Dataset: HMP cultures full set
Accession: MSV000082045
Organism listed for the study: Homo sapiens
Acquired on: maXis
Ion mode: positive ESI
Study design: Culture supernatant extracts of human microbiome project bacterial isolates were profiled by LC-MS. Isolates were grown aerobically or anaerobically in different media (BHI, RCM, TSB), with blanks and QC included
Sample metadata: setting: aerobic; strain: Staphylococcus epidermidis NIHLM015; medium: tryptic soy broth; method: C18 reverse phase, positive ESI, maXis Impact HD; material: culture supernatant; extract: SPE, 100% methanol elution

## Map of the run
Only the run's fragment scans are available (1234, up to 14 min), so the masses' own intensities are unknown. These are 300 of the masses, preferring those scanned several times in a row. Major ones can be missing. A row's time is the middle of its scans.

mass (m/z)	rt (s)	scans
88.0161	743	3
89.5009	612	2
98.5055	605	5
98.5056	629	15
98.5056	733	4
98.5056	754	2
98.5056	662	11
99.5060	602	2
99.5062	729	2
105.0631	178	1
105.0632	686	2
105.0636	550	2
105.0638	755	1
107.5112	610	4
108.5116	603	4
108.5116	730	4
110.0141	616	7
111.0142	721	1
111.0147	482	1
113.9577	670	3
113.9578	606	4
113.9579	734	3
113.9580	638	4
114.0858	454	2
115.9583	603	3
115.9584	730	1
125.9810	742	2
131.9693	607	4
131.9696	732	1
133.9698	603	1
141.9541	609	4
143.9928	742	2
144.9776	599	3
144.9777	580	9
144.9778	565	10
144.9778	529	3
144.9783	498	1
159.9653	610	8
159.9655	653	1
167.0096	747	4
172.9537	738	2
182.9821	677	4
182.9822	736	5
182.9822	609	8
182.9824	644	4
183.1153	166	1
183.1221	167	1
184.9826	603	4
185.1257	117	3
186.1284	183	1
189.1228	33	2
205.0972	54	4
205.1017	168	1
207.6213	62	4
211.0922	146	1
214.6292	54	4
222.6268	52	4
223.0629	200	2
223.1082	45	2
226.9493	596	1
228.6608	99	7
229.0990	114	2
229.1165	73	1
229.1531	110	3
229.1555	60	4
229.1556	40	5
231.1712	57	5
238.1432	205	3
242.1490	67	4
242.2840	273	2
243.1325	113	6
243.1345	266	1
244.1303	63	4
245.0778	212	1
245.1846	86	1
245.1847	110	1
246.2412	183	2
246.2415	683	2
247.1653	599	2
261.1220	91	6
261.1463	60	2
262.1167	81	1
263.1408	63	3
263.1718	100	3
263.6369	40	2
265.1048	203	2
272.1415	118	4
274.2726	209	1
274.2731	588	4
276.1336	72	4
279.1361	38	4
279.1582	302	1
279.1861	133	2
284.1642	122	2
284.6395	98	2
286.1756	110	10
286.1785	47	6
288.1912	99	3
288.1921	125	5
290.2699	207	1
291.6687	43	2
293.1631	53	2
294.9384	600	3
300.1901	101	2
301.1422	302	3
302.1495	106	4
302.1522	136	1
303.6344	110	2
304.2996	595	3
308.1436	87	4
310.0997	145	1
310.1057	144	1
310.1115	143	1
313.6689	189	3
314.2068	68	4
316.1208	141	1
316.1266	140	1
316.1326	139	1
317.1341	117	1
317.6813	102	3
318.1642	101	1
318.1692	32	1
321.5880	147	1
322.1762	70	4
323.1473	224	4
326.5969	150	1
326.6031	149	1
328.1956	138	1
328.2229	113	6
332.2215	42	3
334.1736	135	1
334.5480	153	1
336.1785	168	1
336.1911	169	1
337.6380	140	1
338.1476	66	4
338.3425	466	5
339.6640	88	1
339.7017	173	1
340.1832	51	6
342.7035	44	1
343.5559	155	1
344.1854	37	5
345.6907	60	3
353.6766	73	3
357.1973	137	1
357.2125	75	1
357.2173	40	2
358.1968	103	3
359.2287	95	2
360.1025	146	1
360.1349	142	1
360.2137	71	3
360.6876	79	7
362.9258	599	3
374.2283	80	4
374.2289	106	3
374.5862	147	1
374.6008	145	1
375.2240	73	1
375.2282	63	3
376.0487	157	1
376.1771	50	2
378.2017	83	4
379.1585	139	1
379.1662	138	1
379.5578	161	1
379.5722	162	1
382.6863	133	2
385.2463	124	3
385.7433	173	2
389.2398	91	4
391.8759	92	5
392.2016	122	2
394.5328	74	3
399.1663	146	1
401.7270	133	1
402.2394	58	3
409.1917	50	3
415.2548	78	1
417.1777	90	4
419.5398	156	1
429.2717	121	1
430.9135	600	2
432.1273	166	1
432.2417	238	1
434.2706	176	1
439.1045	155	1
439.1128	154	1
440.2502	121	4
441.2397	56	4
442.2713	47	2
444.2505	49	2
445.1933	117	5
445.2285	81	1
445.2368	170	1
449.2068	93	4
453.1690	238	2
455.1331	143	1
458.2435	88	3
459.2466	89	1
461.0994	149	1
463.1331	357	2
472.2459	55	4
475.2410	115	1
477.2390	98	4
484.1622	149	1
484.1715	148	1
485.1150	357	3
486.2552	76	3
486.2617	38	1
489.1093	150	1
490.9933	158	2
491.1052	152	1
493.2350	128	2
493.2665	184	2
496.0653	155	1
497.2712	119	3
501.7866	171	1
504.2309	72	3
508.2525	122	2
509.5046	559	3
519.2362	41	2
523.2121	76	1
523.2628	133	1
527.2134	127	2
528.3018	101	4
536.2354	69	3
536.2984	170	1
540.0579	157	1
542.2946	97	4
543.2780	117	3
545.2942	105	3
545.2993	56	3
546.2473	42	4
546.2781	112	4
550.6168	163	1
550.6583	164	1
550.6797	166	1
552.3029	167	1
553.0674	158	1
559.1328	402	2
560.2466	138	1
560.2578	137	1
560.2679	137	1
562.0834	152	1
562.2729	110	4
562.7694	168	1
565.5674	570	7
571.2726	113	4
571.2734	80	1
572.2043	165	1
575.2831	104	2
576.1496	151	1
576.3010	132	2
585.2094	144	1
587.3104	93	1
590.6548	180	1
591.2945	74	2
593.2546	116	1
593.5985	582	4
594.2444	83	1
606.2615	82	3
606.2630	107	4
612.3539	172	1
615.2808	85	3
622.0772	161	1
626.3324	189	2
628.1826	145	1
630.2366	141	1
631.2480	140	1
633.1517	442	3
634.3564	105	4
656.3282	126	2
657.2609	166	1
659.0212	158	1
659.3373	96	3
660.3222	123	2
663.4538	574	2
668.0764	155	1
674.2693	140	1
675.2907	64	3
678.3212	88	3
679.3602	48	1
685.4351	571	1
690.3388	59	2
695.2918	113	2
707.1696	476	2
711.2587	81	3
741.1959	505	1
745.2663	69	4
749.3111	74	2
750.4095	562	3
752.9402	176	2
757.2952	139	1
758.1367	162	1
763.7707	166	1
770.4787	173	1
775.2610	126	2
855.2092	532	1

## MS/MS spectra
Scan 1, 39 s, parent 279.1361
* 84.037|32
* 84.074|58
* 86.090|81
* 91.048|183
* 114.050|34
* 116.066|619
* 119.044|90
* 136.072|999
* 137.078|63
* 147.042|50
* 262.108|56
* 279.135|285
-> [M+H]+ of C14H18N2O4; probably tyrosyl-proline, NC(Cc1ccc(O)cc1)C(=O)N1CCCC1C(=O)O or a near isomer. Class: Carboxylic acids and derivatives. A better scan would help confirm this.
Assigned peaks:
119.044 C3H7N2O3+
262.108 C14H16NO4+ (loss of NH3)
279.135 precursor

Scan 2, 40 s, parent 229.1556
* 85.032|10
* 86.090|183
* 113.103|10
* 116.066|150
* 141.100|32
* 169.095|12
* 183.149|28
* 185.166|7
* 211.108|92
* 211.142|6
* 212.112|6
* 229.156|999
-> Ion C11H21N2O3+, likely [M+H]+ of C11H20N2O3; structure open.

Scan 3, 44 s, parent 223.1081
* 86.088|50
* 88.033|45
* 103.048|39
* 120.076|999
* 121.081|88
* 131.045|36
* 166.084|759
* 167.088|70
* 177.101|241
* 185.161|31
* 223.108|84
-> [M+H]+ of Glycyl-L-phenylalanine (C11H14N2O3); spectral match. NCC(=O)NC(Cc1ccccc1)C(=O)O Stereochemistry is not determined. Belongs to Organic acids and derivatives / Carboxylic acids and derivatives.
Assigned peaks:
131.045 C4H7N2O3+ from *C(NC(=O)CN)C(=O)O
166.084 C9H12NO2+ from *NC(Cc1ccccc1)C(=O)O
177.101 C10H13N2O+ (loss of CH2O2)
223.108 precursor

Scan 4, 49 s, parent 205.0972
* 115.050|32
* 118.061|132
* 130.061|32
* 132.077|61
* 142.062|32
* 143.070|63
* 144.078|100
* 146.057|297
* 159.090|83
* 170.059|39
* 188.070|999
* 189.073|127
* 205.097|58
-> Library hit: Tryptophan; C11H12N2O2; [M+H]+; NC(Cc1c[nH]c2ccccc12)C(=O)O. Alternative with the same formula: O=C(O)CNCc1c[nH]c2ccccc12. Belongs to Organoheterocyclic compounds > Indoles and derivatives.
Assigned peaks:
115.050 C4H7N2O2+ (loss of C7H6)
170.059 C11H8NO+ (loss of H2O + NH3)
188.070 C11H10NO2+ (loss of NH3)
205.097 precursor

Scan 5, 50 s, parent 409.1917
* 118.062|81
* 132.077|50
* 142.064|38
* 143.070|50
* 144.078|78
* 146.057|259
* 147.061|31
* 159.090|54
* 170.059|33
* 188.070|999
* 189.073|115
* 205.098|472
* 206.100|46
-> Level 3: C22H30N2O3 | [M+K]+ | FA 11:1 amide of tryptophan or isomer. Double-bond position and branching are not determined. (N-acyl amide).
Assigned peaks:
143.070 C7H11O3+
170.059 C11H8NO+
188.070 C11H10NO2+

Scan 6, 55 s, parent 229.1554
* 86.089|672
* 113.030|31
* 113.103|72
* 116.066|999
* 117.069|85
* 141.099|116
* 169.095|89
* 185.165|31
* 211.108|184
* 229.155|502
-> Ion C11H21N2O3+, likely [M+H]+ of C11H20N2O3; structure open. Much of the strong signal is not assigned to this ion.

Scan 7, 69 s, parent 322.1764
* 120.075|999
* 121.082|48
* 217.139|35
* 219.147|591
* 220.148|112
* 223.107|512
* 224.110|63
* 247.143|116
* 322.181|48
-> Ion C16H24N3O4+, likely [M+H]+ of C16H23N3O4; structure open. A better scan would help confirm this.
Ranked candidates for C16H23N3O4 [M+H]+:
Phe-Val-Gly, CC(C)C(NC(=O)C(N)Cc1ccccc1)C(=O)NCC(=O)O, p=26%
Phe-Gly-Val, CC(C)C(NC(=O)CNC(=O)C(N)Cc1ccccc1)C(=O)O, p=6%
Val-Phe-Gly, CC(C)C(N)C(=O)NC(Cc1ccccc1)C(=O)NCC(=O)O, p=4%
other, p=64%
Assigned peaks:
120.075 C3H10N3O2+
219.147 C13H19N2O+
223.107 C11H15N2O3+ (loss of C5H9NO)
247.143 C14H19N2O2+ (loss of C2H5NO2)

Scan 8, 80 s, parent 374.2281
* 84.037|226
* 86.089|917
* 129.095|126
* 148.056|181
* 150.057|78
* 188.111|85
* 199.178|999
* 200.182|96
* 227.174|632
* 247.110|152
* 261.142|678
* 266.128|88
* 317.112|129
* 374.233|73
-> Ion C17H32N3O6+, likely [M+H]+ of C17H31N3O6; structure open.
Ranked candidates for C17H31N3O6 [M+H]+:
Leu-Leu-Glu, CC(C)CC(N)C(=O)NC(CC(C)C)C(=O)NC(CCC(=O)O)C(=O)O, p=11%
Ile-Leu-Glu, CCC(C)C(N)C(=O)NC(CC(C)C)C(=O)NC(CCC(=O)O)C(=O)O, p=8%
Leu-Ile-Glu, CCC(C)C(NC(=O)C(N)CC(C)C)C(=O)NC(CCC(=O)O)C(=O)O, p=4%
Ile-Ile-Glu, CCC(C)C(N)C(=O)NC(C(=O)NC(CCC(=O)O)C(=O)O)C(C)CC, p=4%
other, p=73%
Assigned peaks:
199.178 C11H23N2O+
227.174 C12H23N2O2+
261.142 C11H21N2O5+

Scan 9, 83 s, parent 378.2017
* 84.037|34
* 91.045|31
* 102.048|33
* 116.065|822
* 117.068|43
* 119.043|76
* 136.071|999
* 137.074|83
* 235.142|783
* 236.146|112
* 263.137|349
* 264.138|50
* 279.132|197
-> Ion C19H28N3O5+, likely [M+H]+ of C19H27N3O5; structure open. Class: Carboxylic acids and derivatives.
Ranked candidates for C19H27N3O5 [M+H]+:
Tyr-Val-Pro, CC(C)C(NC(=O)C(N)Cc1ccc(O)cc1)C(=O)N1CCCC1C(=O)O, p=15%
Val-Tyr-Pro, CC(C)C(N)C(=O)NC(Cc1ccc(O)cc1)C(=O)N1CCCC1C(=O)O, p=7%
other, p=78%
Assigned peaks:
136.071 C3H10N3O3+
235.142 C13H19N2O2+
263.137 C14H19N2O3+
279.132 C14H19N2O4+ (loss of C5H9NO)

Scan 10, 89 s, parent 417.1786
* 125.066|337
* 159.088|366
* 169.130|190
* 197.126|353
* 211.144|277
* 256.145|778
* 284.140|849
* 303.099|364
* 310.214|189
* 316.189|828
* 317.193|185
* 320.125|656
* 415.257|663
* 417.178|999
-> [M+H]+ of C20H24N4O6; probably O=C(O)CC(NC(=O)C(Cc1c[nH]c2ccccc12)NC(=O)C1CCCN1)C(=O)O or a near isomer.
Assigned peaks:
159.088 C5H11N4O2+
211.144 C11H19N2O2+
256.145 C15H18N3O+
284.140 C16H18N3O2+
303.099 C18H13N3O2+•
316.189 C17H24N4O2+•
417.178 precursor

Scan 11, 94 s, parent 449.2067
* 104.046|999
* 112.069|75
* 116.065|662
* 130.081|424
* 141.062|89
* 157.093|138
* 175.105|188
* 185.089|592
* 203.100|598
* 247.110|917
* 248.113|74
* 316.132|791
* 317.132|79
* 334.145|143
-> [M+H]+ of C18H32N4O7S; a weak lead is CSCCC(NC(=O)C(NC(=O)C(N)C(C)O)C(C)O)C(=O)N1CCCC1C(=O)O or something close to it. Class: Carboxylic acids and derivatives.
Assigned peaks:
247.110 C10H19N2O3S+
316.132 C13H22N3O4S+

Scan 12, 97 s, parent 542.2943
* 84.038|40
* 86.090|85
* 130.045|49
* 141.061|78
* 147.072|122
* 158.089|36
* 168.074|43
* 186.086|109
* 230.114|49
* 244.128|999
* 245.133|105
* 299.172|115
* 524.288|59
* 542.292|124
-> Ion C23H40N7O8+, likely [M+H]+ of C23H39N7O8; structure open. Class: Polypeptides.
Assigned peaks:
186.086 C7H12N3O3+
299.172 C13H23N4O4+
542.292 precursor

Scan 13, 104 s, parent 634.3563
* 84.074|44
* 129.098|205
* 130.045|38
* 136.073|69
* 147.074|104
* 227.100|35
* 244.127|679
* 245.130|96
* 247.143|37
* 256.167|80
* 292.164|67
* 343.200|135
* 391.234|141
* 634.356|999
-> Ion C30H48N7O8+, likely [M+H]+ of C30H47N7O8; structure open. Class: Carboxylic acids and derivatives.
Ranked candidates for C30H47N7O8 [M+H]+:
CC(C)C(NC(=O)C(CCCCN)NC(=O)C(N)Cc1ccc(O)cc1)C(=O)N1CCCC1C(=O)NC(CCC(N)=O)C(=O)O (in silico), p=21%
CC(C)C(NC(=O)C(Cc1ccc(O)cc1)NC(=O)C(N)CCCCN)C(=O)N1CCCC1C(=O)NC(CCC(N)=O)C(=O)O (in silico), p=4%
other, p=75%
Assigned peaks:
247.143 C14H19N2O2+
292.164 C15H22N3O3+
343.200 C20H27N2O3+
634.356 precursor

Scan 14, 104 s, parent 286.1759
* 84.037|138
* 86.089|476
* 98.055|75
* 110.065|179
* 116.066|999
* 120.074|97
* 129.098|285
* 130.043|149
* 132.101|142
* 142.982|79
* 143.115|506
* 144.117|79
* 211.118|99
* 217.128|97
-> Ion C13H24N3O4+, likely [M+H]+ of C13H23N3O4; structure open. Much of the strong signal is not assigned to this ion.

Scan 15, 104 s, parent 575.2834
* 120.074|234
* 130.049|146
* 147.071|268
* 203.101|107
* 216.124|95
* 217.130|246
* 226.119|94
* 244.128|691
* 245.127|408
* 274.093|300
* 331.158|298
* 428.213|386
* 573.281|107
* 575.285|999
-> [M+H]+ of C27H38N6O8; a weak lead is NC(=O)CCC(NC(=O)C1CCCN1C(=O)C1CCCN1C(=O)C(N)Cc1ccccc1)C(=O)NC(CO)C(=O)O or something close to it. Class: Polypeptides. A better scan would help confirm this.
Assigned peaks:
130.049 C5H8NO3+
217.130 C8H17N4O3+
244.128 C10H18N3O4+
245.127 C14H17N2O2+
331.158 C8H23N6O8+
428.213 C18H30N5O7+

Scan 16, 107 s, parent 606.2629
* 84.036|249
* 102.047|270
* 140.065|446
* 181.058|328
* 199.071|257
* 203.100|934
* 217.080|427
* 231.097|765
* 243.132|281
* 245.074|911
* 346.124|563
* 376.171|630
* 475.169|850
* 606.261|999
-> Ion C24H40N5O13+, likely [M+H]+ of C24H39N5O13; structure open.
Assigned peaks:
199.071 C8H11N2O4+
231.097 C9H15N2O5+
243.132 C11H19N2O4+
346.124 C13H20N3O8+
376.171 C15H26N3O8+
606.261 precursor

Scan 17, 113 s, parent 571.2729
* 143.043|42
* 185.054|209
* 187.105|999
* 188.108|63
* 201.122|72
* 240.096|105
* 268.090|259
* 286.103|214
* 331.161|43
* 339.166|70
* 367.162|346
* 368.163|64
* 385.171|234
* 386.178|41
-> Ion C24H39N6O10+, likely [M+H]+ of C24H38N6O10; structure open.
Assigned peaks:
201.122 C9H17N2O3+
286.103 C11H16N3O6+
385.171 C16H25N4O7+

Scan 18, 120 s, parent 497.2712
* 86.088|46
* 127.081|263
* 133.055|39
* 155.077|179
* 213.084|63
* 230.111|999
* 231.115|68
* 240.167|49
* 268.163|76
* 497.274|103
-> [M+H]+ of C22H36N6O7; a weak lead is CCC(C)C(NC(=O)C1CCCN1C(=O)CN)C(=O)N1CCCC1C(=O)NC(CC(N)=O)C(=O)O or something close to it. Class: Polypeptides.
Assigned peaks:
230.111 C7H14N6O3+•
240.167 C7H22N5O4+
497.274 precursor

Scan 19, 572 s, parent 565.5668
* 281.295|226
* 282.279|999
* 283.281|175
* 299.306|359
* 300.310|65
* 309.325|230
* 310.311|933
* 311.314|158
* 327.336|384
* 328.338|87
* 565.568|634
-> [M+H]+ of C36H72N2O2; probably N-[2-(hexadecanoylamino)ethyl]octadecanamide, CCCCCCCCCCCCCCCCCC(=O)NCCNC(=O)CCCCCCCCCCCCCCC or a near isomer. Class: Fatty Acyls.
Assigned peaks:
281.295 C18H37N2+
282.279 C18H36NO+
299.306 C18H39N2O+
309.325 C20H41N2+
310.311 C20H40NO+
327.336 C20H43N2O+
565.568 precursor

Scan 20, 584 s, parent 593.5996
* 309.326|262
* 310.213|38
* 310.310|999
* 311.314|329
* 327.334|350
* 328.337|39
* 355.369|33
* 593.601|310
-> [M+H]+ of C38H76N2O2; probably CCCCCCCCCCCCCCCCCC(=O)NCCNC(=O)CCCCCCCCCCCCCCCCC or a near isomer. Class: Fatty Acyls.
Assigned peaks:
309.326 C20H41N2+
310.310 C20H40NO+
327.334 C20H43N2O+
593.601 precursor

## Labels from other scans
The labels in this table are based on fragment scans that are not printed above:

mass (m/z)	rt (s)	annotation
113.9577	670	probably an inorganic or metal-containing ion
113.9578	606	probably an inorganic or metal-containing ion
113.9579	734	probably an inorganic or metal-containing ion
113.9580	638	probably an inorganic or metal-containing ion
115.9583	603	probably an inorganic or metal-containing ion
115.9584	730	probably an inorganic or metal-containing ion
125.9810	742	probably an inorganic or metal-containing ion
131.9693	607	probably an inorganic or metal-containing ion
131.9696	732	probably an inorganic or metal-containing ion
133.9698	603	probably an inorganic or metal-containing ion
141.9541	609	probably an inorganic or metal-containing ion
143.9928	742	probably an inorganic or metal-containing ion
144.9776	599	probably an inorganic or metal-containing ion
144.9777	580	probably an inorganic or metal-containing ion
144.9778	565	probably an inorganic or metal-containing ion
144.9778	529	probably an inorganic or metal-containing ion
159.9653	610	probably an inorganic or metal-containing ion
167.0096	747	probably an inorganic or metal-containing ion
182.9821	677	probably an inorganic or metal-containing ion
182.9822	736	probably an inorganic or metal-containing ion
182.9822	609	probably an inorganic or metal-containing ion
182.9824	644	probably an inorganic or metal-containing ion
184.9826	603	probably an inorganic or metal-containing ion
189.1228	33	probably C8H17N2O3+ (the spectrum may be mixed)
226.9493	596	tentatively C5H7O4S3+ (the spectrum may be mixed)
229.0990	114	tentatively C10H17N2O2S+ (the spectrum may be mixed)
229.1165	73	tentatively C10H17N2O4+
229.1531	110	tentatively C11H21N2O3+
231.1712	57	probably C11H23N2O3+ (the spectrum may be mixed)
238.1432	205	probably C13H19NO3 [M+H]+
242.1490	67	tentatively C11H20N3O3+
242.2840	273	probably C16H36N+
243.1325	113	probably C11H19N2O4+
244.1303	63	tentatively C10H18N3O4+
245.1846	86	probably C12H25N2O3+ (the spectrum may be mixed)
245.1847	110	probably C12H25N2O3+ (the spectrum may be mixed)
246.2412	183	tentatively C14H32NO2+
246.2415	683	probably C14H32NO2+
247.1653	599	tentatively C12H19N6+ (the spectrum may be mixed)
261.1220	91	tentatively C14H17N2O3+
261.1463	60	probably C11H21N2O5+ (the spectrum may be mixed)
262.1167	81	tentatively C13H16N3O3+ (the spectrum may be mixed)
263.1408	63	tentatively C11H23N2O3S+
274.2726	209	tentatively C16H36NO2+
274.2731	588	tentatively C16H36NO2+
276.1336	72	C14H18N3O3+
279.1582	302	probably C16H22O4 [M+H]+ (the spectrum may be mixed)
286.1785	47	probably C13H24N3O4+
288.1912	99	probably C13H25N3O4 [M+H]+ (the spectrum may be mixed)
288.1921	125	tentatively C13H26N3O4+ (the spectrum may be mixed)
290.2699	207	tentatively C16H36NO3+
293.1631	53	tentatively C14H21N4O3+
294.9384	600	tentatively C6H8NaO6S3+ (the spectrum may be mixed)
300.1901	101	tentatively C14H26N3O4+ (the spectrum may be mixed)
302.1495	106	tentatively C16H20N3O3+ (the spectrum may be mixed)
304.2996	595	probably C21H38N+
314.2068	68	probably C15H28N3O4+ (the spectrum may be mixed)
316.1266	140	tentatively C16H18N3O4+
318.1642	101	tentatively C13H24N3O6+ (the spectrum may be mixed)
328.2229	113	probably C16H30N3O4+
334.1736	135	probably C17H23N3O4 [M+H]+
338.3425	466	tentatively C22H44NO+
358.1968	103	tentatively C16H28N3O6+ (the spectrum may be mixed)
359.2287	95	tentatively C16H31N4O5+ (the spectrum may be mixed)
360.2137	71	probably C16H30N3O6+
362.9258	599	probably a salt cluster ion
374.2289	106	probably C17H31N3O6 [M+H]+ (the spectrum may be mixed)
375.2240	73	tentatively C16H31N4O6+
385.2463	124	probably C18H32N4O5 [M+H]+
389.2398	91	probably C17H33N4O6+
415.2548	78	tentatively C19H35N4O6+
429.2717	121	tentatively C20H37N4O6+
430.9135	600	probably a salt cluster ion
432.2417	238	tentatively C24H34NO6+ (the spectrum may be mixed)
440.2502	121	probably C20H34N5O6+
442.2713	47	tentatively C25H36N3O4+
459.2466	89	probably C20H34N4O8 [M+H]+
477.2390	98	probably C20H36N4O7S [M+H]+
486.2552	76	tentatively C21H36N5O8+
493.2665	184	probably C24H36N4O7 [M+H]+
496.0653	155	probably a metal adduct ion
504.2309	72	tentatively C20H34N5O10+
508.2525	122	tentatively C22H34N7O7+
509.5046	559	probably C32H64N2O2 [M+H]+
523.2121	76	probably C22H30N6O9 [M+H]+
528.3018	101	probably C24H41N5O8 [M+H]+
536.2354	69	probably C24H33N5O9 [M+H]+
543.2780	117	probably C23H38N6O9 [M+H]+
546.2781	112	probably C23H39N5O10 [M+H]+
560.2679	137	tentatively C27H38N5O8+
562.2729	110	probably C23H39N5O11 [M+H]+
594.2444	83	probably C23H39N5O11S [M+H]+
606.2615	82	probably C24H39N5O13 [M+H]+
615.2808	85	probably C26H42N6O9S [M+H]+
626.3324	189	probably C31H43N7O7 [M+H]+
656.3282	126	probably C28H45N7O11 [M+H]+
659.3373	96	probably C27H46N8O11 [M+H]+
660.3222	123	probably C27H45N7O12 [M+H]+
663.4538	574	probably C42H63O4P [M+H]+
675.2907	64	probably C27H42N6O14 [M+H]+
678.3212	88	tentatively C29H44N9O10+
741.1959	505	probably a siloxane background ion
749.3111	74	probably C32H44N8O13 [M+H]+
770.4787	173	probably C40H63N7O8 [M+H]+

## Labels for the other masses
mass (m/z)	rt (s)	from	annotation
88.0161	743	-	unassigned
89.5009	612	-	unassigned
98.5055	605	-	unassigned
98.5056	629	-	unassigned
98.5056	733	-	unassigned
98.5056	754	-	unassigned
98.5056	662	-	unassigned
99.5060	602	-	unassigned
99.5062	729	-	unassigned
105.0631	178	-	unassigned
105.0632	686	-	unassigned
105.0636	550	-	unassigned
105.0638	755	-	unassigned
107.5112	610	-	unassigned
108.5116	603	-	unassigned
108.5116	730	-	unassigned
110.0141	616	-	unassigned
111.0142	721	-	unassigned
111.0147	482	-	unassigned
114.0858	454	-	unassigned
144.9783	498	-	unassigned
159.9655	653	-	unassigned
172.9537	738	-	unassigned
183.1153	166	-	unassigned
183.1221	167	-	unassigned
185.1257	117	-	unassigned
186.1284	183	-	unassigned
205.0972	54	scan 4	putatively Tryptophan or an isomer, C11H12N2O2 [M+H]+
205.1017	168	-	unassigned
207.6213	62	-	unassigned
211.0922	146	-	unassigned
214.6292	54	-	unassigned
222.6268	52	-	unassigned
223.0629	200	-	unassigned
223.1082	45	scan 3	putatively Glycyl-L-phenylalanine, C11H14N2O3 [M+H]+
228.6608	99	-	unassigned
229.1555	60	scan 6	probably C11H20N2O3 [M+H]+ (the spectrum may be mixed)
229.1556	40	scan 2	probably C11H20N2O3 [M+H]+
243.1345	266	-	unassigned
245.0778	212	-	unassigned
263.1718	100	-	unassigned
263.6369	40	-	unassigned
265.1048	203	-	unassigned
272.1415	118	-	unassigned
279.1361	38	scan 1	likely tyrosyl-proline or an isomer, C14H18N2O4 [M+H]+
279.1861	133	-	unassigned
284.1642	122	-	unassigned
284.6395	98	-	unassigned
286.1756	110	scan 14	probably C13H23N3O4 [M+H]+ (the spectrum may be mixed)
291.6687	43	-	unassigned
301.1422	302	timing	probably [M+Na]+ of the molecule that gives 279.1582 (C16H22O4)
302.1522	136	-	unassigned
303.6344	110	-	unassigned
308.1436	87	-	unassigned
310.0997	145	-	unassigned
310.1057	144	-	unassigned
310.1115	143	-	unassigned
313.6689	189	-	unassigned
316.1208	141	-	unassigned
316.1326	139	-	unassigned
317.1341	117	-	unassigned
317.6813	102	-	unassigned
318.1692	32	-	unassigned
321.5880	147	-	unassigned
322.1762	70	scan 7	probably C16H23N3O4 [M+H]+
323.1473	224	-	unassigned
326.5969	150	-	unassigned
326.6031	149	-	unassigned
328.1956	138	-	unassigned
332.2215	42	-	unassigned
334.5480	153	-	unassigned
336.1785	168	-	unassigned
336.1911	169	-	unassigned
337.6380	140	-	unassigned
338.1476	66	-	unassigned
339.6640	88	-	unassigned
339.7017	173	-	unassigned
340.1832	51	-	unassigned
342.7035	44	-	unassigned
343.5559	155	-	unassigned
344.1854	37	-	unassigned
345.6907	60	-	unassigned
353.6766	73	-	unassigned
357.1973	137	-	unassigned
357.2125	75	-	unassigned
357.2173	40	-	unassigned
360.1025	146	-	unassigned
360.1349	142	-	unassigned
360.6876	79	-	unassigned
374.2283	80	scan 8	probably C17H31N3O6 [M+H]+
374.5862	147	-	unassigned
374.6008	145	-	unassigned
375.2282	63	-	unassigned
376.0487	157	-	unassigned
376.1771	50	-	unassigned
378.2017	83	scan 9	probably C19H27N3O5 [M+H]+
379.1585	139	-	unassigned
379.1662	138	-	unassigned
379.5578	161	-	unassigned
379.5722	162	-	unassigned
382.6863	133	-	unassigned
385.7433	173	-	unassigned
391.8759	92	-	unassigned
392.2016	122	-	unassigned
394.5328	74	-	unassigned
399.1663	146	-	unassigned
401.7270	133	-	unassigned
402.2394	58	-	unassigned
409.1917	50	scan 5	tentatively FA 11:1 amide of tryptophan or an isomer, C22H30N2O3 [M+K]+
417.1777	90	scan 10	likely O=C(O)CC(NC(=O)C(Cc1c[nH]c2ccccc12)NC(=O)C1CCCN1)C(=O)O or an isomer, C20H24N4O6 [M+H]+
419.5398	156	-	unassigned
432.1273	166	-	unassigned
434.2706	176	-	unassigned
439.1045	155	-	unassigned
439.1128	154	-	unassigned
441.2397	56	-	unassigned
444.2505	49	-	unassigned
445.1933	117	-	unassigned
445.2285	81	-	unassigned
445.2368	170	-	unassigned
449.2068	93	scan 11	tentatively CSCCC(NC(=O)C(NC(=O)C(N)C(C)O)C(C)O)C(=O)N1CCCC1C(=O)O or an isomer, C18H32N4O7S [M+H]+
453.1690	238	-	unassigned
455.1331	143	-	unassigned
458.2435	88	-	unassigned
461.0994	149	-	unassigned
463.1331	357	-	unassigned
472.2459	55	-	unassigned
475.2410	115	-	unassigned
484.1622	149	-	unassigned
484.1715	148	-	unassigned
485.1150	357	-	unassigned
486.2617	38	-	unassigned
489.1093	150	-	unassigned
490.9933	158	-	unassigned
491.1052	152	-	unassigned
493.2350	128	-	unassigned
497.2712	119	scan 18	tentatively CCC(C)C(NC(=O)C1CCCN1C(=O)CN)C(=O)N1CCCC1C(=O)NC(CC(N)=O)C(=O)O or an isomer, C22H36N6O7 [M+H]+
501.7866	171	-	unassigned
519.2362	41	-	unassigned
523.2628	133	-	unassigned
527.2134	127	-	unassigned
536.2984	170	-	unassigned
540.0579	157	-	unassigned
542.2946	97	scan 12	probably C23H39N7O8 [M+H]+
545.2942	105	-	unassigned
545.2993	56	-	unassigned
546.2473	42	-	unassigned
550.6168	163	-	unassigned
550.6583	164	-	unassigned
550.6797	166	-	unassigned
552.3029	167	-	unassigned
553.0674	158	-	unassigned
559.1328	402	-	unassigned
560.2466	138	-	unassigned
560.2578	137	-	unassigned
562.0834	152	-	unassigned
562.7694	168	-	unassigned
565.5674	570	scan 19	likely N-[2-(hexadecanoylamino)ethyl]octadecanamide or an isomer, C36H72N2O2 [M+H]+, usually a lab contaminant
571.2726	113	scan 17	probably C24H38N6O10 [M+H]+
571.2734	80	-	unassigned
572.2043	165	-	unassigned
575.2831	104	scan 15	tentatively NC(=O)CCC(NC(=O)C1CCCN1C(=O)C1CCCN1C(=O)C(N)Cc1ccccc1)C(=O)NC(CO)C(=O)O or an isomer, C27H38N6O8 [M+H]+
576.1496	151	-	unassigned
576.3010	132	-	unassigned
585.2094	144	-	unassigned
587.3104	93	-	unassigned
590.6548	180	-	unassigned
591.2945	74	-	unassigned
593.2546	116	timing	probably [M+Na]+ of the molecule that gives 571.2726 (C24H38N6O10)
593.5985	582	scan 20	likely CCCCCCCCCCCCCCCCCC(=O)NCCNC(=O)CCCCCCCCCCCCCCCCC or an isomer, C38H76N2O2 [M+H]+, usually a lab contaminant
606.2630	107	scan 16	probably C24H39N5O13 [M+H]+
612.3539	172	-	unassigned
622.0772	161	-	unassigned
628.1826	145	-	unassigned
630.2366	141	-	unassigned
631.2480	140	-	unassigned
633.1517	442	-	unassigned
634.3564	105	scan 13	probably C30H47N7O8 [M+H]+
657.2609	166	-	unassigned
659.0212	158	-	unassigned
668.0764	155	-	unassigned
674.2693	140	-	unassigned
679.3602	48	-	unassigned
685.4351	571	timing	probably [M+Na]+ of the molecule that gives 663.4538 (C42H63O4P)
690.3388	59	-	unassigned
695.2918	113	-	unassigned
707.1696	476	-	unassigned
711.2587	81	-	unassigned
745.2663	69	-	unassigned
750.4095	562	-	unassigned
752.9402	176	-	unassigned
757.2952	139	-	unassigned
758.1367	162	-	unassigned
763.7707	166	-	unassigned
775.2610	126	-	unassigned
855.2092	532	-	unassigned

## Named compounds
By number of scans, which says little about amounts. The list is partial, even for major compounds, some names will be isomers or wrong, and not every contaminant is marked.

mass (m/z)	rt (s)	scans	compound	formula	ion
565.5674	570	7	likely N-[2-(hexadecanoylamino)ethyl]octadecanamide or an isomer, usually a lab contaminant	C36H72N2O2	[M+H]+
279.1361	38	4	likely tyrosyl-proline or an isomer	C14H18N2O4	[M+H]+
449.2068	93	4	tentatively CSCCC(NC(=O)C(NC(=O)C(N)C(C)O)C(C)O)C(=O)N1CCCC1C(=O)O or an isomer	C18H32N4O7S	[M+H]+
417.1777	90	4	likely O=C(O)CC(NC(=O)C(Cc1c[nH]c2ccccc12)NC(=O)C1CCCN1)C(=O)O or an isomer	C20H24N4O6	[M+H]+
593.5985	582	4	likely CCCCCCCCCCCCCCCCCC(=O)NCCNC(=O)CCCCCCCCCCCCCCCCC or an isomer, usually a lab contaminant	C38H76N2O2	[M+H]+
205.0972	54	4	putatively Tryptophan or an isomer	C11H12N2O2	[M+H]+
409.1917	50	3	tentatively FA 11:1 amide of tryptophan or an isomer	C22H30N2O3	[M+K]+
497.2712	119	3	tentatively CCC(C)C(NC(=O)C1CCCN1C(=O)CN)C(=O)N1CCCC1C(=O)NC(CC(N)=O)C(=O)O or an isomer	C22H36N6O7	[M+H]+
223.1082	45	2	putatively Glycyl-L-phenylalanine	C11H14N2O3	[M+H]+
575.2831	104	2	tentatively NC(=O)CCC(NC(=O)C1CCCN1C(=O)C1CCCN1C(=O)C(N)Cc1ccccc1)C(=O)NC(CO)C(=O)O or an isomer	C27H38N6O8	[M+H]+